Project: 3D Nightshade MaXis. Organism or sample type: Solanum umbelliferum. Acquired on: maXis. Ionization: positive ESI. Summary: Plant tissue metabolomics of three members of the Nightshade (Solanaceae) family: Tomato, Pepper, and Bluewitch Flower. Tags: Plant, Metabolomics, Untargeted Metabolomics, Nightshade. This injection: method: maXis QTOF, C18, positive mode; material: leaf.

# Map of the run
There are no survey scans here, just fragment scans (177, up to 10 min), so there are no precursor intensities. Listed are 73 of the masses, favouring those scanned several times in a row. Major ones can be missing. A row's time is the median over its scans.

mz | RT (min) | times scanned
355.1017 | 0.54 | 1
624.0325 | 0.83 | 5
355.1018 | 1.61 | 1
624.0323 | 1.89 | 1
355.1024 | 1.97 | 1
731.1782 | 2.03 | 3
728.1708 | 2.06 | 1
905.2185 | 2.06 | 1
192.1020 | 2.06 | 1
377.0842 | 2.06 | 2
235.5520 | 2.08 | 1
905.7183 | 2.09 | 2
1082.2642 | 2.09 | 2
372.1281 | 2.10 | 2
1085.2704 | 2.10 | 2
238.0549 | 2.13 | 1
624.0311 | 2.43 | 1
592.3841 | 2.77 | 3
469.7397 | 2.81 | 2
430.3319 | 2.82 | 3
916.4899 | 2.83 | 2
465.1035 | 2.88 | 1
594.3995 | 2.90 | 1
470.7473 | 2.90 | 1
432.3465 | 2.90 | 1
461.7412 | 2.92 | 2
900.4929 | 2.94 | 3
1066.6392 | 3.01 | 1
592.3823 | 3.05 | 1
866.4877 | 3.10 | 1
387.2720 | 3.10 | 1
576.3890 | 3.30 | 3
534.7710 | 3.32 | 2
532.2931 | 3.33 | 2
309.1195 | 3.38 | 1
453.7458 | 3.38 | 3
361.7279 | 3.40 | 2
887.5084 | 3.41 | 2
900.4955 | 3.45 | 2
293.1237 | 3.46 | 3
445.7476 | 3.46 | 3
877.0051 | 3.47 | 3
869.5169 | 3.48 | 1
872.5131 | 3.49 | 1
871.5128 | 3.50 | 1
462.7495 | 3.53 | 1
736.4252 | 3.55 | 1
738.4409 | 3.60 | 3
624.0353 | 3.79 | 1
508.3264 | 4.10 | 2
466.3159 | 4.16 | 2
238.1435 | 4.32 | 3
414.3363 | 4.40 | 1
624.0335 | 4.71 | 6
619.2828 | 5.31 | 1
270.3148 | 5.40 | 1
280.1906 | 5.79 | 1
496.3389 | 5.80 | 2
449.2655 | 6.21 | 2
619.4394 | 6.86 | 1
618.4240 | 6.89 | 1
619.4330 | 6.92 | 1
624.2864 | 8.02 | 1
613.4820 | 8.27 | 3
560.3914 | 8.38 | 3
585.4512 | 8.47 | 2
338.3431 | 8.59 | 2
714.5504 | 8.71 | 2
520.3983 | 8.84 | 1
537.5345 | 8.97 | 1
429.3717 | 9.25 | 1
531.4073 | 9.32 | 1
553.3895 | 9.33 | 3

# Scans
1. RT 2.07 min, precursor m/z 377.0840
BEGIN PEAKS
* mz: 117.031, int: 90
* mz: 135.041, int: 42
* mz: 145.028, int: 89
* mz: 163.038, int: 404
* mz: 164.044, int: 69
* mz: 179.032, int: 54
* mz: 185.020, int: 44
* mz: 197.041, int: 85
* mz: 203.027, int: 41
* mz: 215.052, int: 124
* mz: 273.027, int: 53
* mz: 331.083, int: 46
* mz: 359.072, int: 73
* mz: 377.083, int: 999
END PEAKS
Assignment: [M+Na]+ of C16H18O9. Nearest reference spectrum Chlorogenic Acid, O=C(C=Cc1ccc(O)c(O)c1)OC1CC(O)(C(=O)O)CC(O)C1O; the fit is partial, so an isomer is as likely.
Annotated peaks:
  117.031: C6H6NaO+
  135.041: C6H8NaO2+
  145.028: C9H5O2+
  163.038: C9H7O3+
  179.032: C7H8NaO4+
  185.020: C9H6NaO3+
  197.041: C7H10NaO5+
  215.052: C7H12NaO6+
  377.083: C16H18NaO9+ (precursor)

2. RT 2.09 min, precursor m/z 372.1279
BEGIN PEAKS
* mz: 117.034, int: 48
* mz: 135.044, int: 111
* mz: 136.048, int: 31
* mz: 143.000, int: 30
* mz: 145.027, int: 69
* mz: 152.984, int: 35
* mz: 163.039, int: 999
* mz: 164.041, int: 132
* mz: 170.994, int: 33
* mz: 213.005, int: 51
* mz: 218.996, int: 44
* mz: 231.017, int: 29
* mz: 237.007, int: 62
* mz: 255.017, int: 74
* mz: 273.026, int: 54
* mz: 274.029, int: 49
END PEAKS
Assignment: Elutes with scan 1, and together they fit one molecule, C16H18O9, as [M+Na]+ there and [M+NH4]+ here. That would make the ion C16H22NO9+.
Chance of each structure for C16H18O9 [M+NH4]+:
  Chlorogenic Acid, O=C(C=Cc1ccc(O)c(O)c1)OC1CC(O)(C(=O)O)CC(O)C1O 0.10
  none of these 0.90
Annotated peaks:
  117.034: C8H5O+
  135.044: C8H7O2+
  145.027: C9H5O2+
  163.039: C9H7O3+

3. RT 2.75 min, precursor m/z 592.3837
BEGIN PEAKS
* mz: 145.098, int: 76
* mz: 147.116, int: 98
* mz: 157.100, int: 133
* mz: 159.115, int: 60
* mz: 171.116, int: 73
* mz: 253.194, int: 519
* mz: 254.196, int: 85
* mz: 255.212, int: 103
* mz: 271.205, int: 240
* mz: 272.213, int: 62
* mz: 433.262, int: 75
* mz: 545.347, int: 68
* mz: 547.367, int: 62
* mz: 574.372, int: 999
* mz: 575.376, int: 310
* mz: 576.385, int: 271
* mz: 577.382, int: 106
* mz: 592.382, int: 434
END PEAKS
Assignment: Likely formula C33H53NO8 ([M+H]+, ion C33H54NO8+). (p = 0.74). Likely class: Steroids and steroid derivatives.
Annotated peaks:
  147.116: C11H15+
  157.100: C12H13+
  171.116: C13H15+
  253.194: C19H25+
  255.212: C19H27+
  271.205: C19H27O+
  433.262: C25H37O6+
  545.347: C32H49O7+ loss of CH5NO
  574.372: C33H52NO7+ loss of H2O
  592.382: C33H54NO8+ (precursor)

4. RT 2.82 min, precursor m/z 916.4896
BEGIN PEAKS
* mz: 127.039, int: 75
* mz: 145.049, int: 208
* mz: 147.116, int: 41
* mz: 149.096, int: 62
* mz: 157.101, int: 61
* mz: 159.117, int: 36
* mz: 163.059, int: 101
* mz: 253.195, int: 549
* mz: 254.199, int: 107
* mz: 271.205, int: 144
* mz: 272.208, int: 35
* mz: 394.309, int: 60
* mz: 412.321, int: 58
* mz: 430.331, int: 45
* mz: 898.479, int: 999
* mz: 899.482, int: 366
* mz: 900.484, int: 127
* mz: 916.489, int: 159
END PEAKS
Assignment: Likely formula C45H73NO18 ([M+H]+, ion C45H74NO18+). (p = 0.97).
Chance of each structure for C45H73NO18 [M+H]+:
  CC1CNC2(OC3CC4C5CC=C6CC(OC7OC(CO)C(OC8OC(CO)C(O)C(O)C8OC8OC(CO)C(O)C(O)C8O)C(O)C7O)CCC6(C)C5CCC4(C)C3C2C)C(O)C1 (in silico) 0.11
  CC1CNC2(OC3CC4C5CC=C6CC(OC7OC(CO)C(O)C(OC8OC(CO)C(O)C(O)C8O)C7OC7OC(CO)C(O)C(O)C7O)CCC6(C)C5CCC4(C)C3C2C)C(O)C1 (in silico) 0.08
  none of these 0.81
Annotated peaks:
  127.039: C6H7O3+
  145.049: C6H9O4+
  147.116: C11H15+
  149.096: C10H13O+
  157.101: C12H13+
  163.059: C6H11O5+
  253.195: C19H25+
  271.205: C19H27O+
  394.309: C27H40NO+
  412.321: C27H42NO2+
  430.331: C27H44NO3+
  898.479: C45H72NO17+ loss of H2O
  916.489: C45H74NO18+ (precursor)

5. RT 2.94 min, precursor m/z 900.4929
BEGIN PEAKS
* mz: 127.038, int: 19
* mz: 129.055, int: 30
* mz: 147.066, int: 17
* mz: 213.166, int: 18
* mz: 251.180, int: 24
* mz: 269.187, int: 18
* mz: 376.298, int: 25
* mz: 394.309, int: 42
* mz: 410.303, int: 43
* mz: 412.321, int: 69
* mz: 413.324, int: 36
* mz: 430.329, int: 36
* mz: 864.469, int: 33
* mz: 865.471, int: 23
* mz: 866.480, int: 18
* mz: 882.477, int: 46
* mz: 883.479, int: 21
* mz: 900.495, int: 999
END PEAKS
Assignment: Likely formula C45H73NO17 ([M+H]+, ion C45H74NO17+). (p = 0.93).
Annotated peaks:
  127.038: C6H7O3+
  129.055: C6H9O3+
  147.066: C6H11O4+
  251.180: C19H23+
  376.298: C27H38N+
  394.309: C27H40NO+
  410.303: C27H40NO2+
  412.321: C27H42NO2+
  413.324: C24H45O5+
  430.329: C27H44NO3+
  864.469: C45H70NO15+ loss of 2 H2O
  882.477: C45H72NO16+ loss of H2O

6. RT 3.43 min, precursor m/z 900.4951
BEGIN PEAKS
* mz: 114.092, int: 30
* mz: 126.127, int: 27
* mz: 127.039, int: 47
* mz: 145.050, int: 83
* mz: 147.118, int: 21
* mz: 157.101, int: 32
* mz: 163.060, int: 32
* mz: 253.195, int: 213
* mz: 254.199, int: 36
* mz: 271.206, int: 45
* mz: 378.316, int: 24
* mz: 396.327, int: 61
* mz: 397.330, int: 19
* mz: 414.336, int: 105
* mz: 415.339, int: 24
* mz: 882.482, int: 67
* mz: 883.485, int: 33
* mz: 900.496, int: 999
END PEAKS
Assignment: Likely formula C45H73NO17 ([M+H]+, ion C45H74NO17+). (p = 0.98).
Chance of each structure for C45H73NO17 [M+H]+:
  CC1CCC2(NC1)OC1CC3C4CC=C5CC(OC6OC(CO)C(OC7OC(CO)C(O)C(O)C7OC7OC(CO)C(O)C(O)C7O)C(O)C6O)CCC5(C)C4CCC3(C)C1C2C (in silico) 0.08
  CC1CCC2(NC1)OC1CC3C4CC=C5CC(OC6OC(CO)C(O)C(OC7OC(CO)C(O)C(O)C7O)C6OC6OC(CO)C(O)C(O)C6O)CCC5(C)C4CCC3(C)C1C2C (in silico) 0.06
  CC1CCC2(NC1)OC1CC3C4CC=C5CC(OC6OC(CO)C(O)C(OC7OC(CO)C(O)C(O)C7O)C6OC6OC(C)C(O)C(O)C6(O)O)CCC5(C)C4CCC3(C)C1C2C 0.03
  none of these 0.83
Annotated peaks:
  114.092: C6H12NO+
  126.127: C8H16N+
  127.039: C6H7O3+
  145.050: C6H9O4+
  147.118: C11H15+
  157.101: C12H13+
  163.060: C6H11O5+
  253.195: C19H25+
  271.206: C19H27O+
  378.316: C27H40N+
  396.327: C27H42NO+
  414.336: C27H44NO2+
  882.482: C45H72NO16+ loss of H2O
  900.496: C45H74NO17+ (precursor)

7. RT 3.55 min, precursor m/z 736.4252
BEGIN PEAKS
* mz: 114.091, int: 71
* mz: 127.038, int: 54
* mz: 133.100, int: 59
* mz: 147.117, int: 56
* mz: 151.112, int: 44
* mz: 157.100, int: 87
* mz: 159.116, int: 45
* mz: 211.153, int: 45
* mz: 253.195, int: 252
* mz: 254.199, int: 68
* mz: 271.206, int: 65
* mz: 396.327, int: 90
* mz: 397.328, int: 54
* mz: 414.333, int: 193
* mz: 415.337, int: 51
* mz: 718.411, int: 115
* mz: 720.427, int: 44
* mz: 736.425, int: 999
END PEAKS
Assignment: Likely formula C39H61NO12 ([M+H]+, ion C39H62NO12+). (p = 0.87).
Annotated peaks:
  114.091: C6H12NO+
  127.038: C6H7O3+
  133.100: C10H13+
  147.117: C11H15+
  151.112: C10H15O+
  157.100: C12H13+
  159.116: C12H15+
  253.195: C19H25+
  271.206: C19H27O+
  396.327: C27H42NO+
  397.328: C24H45O4+
  718.411: C39H60NO11+ loss of H2O
  736.425: C39H62NO12+ (precursor)

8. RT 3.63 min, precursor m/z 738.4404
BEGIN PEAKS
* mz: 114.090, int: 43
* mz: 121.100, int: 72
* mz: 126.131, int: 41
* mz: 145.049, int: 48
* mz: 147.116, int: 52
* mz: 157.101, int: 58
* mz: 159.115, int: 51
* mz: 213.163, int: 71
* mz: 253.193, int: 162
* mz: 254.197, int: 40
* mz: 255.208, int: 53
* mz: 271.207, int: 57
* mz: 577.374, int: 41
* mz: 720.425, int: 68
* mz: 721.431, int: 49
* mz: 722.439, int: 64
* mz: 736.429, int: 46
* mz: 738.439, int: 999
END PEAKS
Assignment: Likely formula C39H63NO12 ([M+H]+, ion C39H64NO12+). (p = 0.73). Likely class: Steroids and steroid derivatives.
Chance of each structure for C39H63NO12 [M+H]+:
  CC1CCC2(NC1)OC1CC3C4CC=C5CC(OC6OC(CO)C(O)C(OC7OC(CO)C(O)C(O)C7O)C6O)CCC5(C)C4CCC3(C)C1C2C 0.10
  none of these 0.90
Annotated peaks:
  114.090: C6H12NO+
  121.100: C9H13+
  145.049: C6H9O4+
  147.116: C11H15+
  157.101: C12H13+
  159.115: C12H15+
  213.163: C16H21+
  253.193: C19H25+
  271.207: C19H27O+
  577.374: C33H53O8+
  720.425: C39H62NO11+ loss of H2O
  738.439: C39H64NO12+ (precursor)

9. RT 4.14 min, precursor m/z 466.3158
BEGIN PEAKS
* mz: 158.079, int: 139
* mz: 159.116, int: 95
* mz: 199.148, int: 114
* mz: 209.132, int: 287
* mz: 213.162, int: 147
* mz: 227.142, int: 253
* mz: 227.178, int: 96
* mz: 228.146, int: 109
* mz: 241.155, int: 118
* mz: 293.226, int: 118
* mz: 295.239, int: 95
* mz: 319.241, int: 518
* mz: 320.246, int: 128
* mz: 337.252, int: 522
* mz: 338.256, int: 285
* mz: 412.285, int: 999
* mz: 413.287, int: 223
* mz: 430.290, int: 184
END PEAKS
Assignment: [M+H]+ of C26H43NO6. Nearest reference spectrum glycocholic acid, CC(CCC(=O)NCC(=O)O)C1CCC2C3C(O)CC4CC(O)CCC4(C)C3CC(O)C12C; the fit is partial, so an isomer is as likely.
Annotated peaks:
  159.116: C12H15+
  199.148: C15H19+
  209.132: C16H17+
  213.162: C16H21+
  227.142: C16H19O+
  227.178: C17H23+
  319.241: C24H31+
  337.252: C24H33O+
  338.256: C16H36NO6+
  412.285: C26H38NO3+ loss of 3 H2O

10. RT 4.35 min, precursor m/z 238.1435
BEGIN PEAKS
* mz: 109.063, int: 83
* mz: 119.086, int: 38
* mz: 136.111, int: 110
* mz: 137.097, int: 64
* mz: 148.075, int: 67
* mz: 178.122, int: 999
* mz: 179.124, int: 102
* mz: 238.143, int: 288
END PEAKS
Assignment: Likely formula C13H19NO3 ([M+H]+, ion C13H20NO3+). (p = 0.86).
Annotated peaks:
  109.063: C7H9O+
  136.111: C9H14N+
  137.097: C9H13O+
  148.075: C9H10NO+ loss of C4H10O2
  178.122: C11H16NO+ loss of C2H4O2
  238.143: C13H20NO3+ (precursor)

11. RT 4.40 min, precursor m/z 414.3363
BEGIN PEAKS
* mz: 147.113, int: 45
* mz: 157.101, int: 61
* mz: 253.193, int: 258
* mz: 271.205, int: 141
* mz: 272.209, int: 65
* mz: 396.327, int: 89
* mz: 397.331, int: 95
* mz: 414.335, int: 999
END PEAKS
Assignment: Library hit: Solasodine; C27H43NO2; [M+H]+; C12CC3C4CC=C5CC(O)CCC5(C)C4CCC3(C)C1C(C)C1(CCC(C)CN1)O2. A positional isomer or stereoisomer could give the same spectrum.
Annotated peaks:
  157.101: C12H13+
  253.193: C19H25+
  271.205: C19H27O+
  396.327: C27H42NO+ loss of H2O
  414.335: C27H44NO2+ (precursor)

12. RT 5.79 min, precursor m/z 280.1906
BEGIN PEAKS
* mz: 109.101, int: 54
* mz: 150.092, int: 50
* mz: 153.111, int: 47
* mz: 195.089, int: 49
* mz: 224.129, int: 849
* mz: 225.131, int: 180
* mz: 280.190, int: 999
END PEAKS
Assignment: Likely formula C16H25NO3 ([M+H]+, ion C16H26NO3+). (p = 0.97).
Annotated peaks:
  109.101: C8H13+
  150.092: C9H12NO+
  224.129: C12H18NO3+ loss of C4H8
  280.190: C16H26NO3+ (precursor)

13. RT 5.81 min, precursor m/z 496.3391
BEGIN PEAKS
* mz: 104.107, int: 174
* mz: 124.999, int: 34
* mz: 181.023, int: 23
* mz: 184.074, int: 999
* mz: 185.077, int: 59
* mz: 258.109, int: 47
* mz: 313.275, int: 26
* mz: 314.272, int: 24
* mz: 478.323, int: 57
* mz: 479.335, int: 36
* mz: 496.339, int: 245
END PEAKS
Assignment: lysophosphatidylcholine; LPC 16:0; C24H50NO7P; [M+H]+. Branching and the place of the chain on the backbone are not determined.
Annotated peaks:
  104.107: C5H14NO+
  184.074: C5H15NO4P+
  258.109: C8H21NO6P+
  496.339: C24H51NO7P+ (precursor)

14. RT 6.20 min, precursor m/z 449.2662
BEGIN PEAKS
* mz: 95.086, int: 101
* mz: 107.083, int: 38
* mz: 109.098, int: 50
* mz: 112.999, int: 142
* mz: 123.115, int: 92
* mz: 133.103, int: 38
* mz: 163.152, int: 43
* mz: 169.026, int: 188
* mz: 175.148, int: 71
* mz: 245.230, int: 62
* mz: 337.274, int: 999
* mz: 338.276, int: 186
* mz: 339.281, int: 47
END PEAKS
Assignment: [M+H]+ of C22H41O7P; a weak lead is CCCCCC=CCC=CCCCCCCCC(=O)OCC(O)COP(=O)(O)OC or something close to it. (p = 0.59). Likely class: Glycerophospholipids.
Annotated peaks:
  95.086: C7H11+
  112.999: CH6O4P+
  169.026: C4H10O5P+
  175.148: C13H19+
  337.274: C21H37O3+

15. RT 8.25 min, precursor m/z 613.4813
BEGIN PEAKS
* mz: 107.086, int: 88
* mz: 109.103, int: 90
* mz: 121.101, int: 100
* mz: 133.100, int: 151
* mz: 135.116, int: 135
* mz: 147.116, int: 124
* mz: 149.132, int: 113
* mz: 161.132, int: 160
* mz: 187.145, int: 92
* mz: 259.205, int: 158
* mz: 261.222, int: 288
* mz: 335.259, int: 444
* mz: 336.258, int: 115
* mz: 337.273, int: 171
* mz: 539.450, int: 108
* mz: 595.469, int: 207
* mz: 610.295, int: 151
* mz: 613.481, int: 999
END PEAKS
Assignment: Likely formula C39H64O5 ([M+H]+, ion C39H65O5+). (p = 0.94).
Annotated peaks:
  107.086: C8H11+
  121.101: C9H13+
  133.100: C10H13+
  135.116: C10H15+
  147.116: C11H15+
  149.132: C11H17+
  161.132: C12H17+
  259.205: C18H27O+
  261.222: C18H29O+
  335.259: C21H35O3+
  337.273: C21H37O3+
  595.469: C39H63O4+ loss of H2O
  613.481: C39H65O5+ (precursor)

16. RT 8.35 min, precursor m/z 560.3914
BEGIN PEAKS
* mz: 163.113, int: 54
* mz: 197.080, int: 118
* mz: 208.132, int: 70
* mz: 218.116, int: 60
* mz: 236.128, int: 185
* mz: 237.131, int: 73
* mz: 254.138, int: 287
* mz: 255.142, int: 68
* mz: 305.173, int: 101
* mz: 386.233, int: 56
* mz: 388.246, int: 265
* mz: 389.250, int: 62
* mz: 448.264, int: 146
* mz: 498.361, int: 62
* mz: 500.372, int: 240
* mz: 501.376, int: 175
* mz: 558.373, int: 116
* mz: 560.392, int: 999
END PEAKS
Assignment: Likely formula C31H55NO6 ([M+Na]+, ion C31H55NNaO6+). (p = 0.82).
Annotated peaks:
  197.080: C10H13O4+
  236.128: C13H18NO3+
  386.233: C21H33NNaO4+
  388.246: C21H35NNaO4+
  448.264: C23H39NNaO6+
  560.392: C31H55NNaO6+ (precursor)

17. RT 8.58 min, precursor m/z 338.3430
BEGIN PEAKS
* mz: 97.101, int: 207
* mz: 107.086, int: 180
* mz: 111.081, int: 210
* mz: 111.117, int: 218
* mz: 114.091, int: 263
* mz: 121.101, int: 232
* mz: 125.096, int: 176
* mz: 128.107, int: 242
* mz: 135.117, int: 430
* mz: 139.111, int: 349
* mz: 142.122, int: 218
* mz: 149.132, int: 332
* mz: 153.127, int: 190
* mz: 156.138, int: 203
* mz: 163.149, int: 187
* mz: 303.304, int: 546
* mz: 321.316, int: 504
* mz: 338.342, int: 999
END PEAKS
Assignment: [M+H]+ of FA 22:1 amide, C22H43NO. (p = 0.98).
Annotated peaks:
  97.101: C7H13+
  107.086: C8H11+
  111.081: C7H11O+
  111.117: C8H15+
  114.091: C6H12NO+
  121.101: C9H13+
  125.096: C8H13O+
  128.107: C7H14NO+
  135.117: C10H15+
  139.111: C9H15O+
  142.122: C8H16NO+
  149.132: C11H17+
  153.127: C10H17O+
  156.138: C9H18NO+
  163.149: C12H19+
  303.304: C22H39+ loss of H2O + NH3
  321.316: C22H41O+ loss of NH3
  338.342: C22H44NO+ (precursor)

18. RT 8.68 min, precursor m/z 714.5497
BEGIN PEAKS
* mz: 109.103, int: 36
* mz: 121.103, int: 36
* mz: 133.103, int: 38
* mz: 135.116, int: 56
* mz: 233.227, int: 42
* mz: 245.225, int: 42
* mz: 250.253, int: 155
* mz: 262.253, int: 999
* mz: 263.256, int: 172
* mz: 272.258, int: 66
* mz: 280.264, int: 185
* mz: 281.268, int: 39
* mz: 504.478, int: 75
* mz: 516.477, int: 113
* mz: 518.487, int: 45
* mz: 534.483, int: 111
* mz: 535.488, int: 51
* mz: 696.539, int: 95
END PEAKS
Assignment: A weak lead: HexCer 34:2;O3, C40H75NO9, [M+H]+. (p = 0.53).
Annotated peaks:
  135.116: C10H15+
  233.227: C17H29+
  245.225: C18H29+
  250.253: C17H32N+
  262.253: C18H32N+
  272.258: C16H34NO2+
  280.264: C18H34NO+
  504.478: C33H62NO2+
  516.477: C34H62NO2+
  534.483: C34H64NO3+
  696.539: C40H74NO8+ loss of H2O

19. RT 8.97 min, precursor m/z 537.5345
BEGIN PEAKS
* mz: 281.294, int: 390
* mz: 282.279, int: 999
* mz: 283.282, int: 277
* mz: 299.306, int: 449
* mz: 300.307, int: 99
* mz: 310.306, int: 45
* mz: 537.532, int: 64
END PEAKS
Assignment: [M+H]+ of C34H68N2O2; a weak lead is N-[2-(hexadecanoylamino)ethyl]hexadecanamide, CCCCCCCCCCCCCCCC(=O)NCCNC(=O)CCCCCCCCCCCCCCC or something close to it. (p = 0.68).
Annotated peaks:
  281.294: C18H37N2+
  282.279: C18H36NO+
  299.306: C18H39N2O+
  537.532: C34H69N2O2+ (precursor)

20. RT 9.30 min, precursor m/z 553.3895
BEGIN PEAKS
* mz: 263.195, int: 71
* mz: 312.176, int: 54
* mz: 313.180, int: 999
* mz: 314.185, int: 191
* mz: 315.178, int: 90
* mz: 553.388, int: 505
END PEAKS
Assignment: Likely formula C30H58O5S ([M+Na]+, ion C30H58NaO5S+). (p = 0.71).
Chance of each structure for C30H58O5S [M+Na]+:
  Didodecyl 3,3'-sulphinylbispropionate, CCCCCCCCCCCCOC(=O)CC[S+]([O-])CCC(=O)OCCCCCCCCCCCC 0.37
  none of these 0.63

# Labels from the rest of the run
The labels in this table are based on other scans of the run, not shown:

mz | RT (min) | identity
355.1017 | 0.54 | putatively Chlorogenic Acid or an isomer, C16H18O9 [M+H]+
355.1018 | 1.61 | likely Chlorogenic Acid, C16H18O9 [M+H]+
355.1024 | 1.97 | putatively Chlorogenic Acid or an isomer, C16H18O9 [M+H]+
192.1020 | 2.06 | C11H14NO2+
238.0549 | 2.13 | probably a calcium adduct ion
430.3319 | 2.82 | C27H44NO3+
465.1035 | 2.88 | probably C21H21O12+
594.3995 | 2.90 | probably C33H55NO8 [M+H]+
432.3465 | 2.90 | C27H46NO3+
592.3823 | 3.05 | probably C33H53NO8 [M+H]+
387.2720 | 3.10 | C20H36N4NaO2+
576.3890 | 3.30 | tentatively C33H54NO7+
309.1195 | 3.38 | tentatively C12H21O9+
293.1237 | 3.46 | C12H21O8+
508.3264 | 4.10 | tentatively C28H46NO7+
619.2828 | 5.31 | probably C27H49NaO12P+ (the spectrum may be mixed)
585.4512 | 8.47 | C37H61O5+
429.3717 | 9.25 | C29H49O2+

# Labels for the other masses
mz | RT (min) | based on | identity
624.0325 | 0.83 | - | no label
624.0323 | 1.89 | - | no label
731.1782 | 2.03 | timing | probably [2M+Na]+ of the molecule that gives 355.1024 (putatively Chlorogenic Acid or an isomer)
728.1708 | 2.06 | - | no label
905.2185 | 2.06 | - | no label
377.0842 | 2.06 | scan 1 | tentatively Chlorogenic Acid or an isomer, C16H18O9 [M+Na]+
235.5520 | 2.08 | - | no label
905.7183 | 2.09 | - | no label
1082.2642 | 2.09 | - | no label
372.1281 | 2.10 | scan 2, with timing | probably [M+NH4]+ of the molecule that gives 377.0842 (tentatively Chlorogenic Acid or an isomer)
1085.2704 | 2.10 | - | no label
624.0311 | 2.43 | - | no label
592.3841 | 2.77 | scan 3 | probably C33H53NO8 [M+H]+
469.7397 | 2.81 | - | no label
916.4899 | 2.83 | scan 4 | probably C45H73NO18 [M+H]+
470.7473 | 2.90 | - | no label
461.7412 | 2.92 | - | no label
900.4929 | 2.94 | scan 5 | probably C45H73NO17 [M+H]+
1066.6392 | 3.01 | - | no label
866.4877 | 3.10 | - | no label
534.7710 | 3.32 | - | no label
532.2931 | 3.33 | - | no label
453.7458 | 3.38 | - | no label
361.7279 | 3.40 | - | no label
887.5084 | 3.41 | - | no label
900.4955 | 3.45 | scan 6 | probably C45H73NO17 [M+H]+
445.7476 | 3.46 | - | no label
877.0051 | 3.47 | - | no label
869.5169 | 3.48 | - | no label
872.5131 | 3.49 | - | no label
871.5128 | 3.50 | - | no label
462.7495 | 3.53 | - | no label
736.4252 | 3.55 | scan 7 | probably C39H61NO12 [M+H]+
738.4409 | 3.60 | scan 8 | probably C39H63NO12 [M+H]+
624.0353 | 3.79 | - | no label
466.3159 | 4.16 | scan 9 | tentatively glycocholic acid or an isomer, C26H43NO6 [M+H]+
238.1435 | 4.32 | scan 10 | probably C13H19NO3 [M+H]+
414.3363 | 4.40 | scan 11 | putatively Solasodine, C27H43NO2 [M+H]+
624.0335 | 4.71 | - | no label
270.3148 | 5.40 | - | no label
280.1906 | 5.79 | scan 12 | probably C16H25NO3 [M+H]+
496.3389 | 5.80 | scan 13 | LPC 16:0, C24H50NO7P [M+H]+
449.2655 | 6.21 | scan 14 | tentatively CCCCCC=CCC=CCCCCCCCC(=O)OCC(O)COP(=O)(O)OC or an isomer, C22H41O7P [M+H]+
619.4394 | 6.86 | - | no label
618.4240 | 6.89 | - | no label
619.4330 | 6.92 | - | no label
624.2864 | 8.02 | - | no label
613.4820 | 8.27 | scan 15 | probably C39H64O5 [M+H]+
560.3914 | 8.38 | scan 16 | probably C31H55NO6 [M+Na]+
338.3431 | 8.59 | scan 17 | FA 22:1 amide, C22H43NO [M+H]+, usually a lab contaminant
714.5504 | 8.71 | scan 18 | tentatively HexCer 34:2;O3, C40H75NO9 [M+H]+
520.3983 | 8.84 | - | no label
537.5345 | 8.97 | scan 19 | tentatively N-[2-(hexadecanoylamino)ethyl]hexadecanamide or an isomer, C34H68N2O2 [M+H]+, usually a lab contaminant
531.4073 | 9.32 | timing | probably [M+H]+ of the molecule that gives 553.3895 (C30H58O5S)
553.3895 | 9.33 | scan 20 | probably C30H58O5S [M+Na]+

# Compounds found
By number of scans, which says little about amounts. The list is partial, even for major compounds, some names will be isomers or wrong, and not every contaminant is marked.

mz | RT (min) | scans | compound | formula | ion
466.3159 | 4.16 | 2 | tentatively glycocholic acid or an isomer | C26H43NO6 | [M+H]+
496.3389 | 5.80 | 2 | LPC 16:0 | C24H50NO7P | [M+H]+
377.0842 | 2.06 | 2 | tentatively Chlorogenic Acid or an isomer | C16H18O9 | [M+Na]+
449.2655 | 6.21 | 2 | tentatively CCCCCC=CCC=CCCCCCCCC(=O)OCC(O)COP(=O)(O)OC or an isomer | C22H41O7P | [M+H]+
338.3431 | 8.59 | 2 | FA 22:1 amide, usually a lab contaminant | C22H43NO | [M+H]+
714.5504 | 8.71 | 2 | tentatively HexCer 34:2;O3 | C40H75NO9 | [M+H]+
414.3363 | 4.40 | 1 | putatively Solasodine | C27H43NO2 | [M+H]+
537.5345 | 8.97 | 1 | tentatively N-[2-(hexadecanoylamino)ethyl]hexadecanamide or an isomer, usually a lab contaminant | C34H68N2O2 | [M+H]+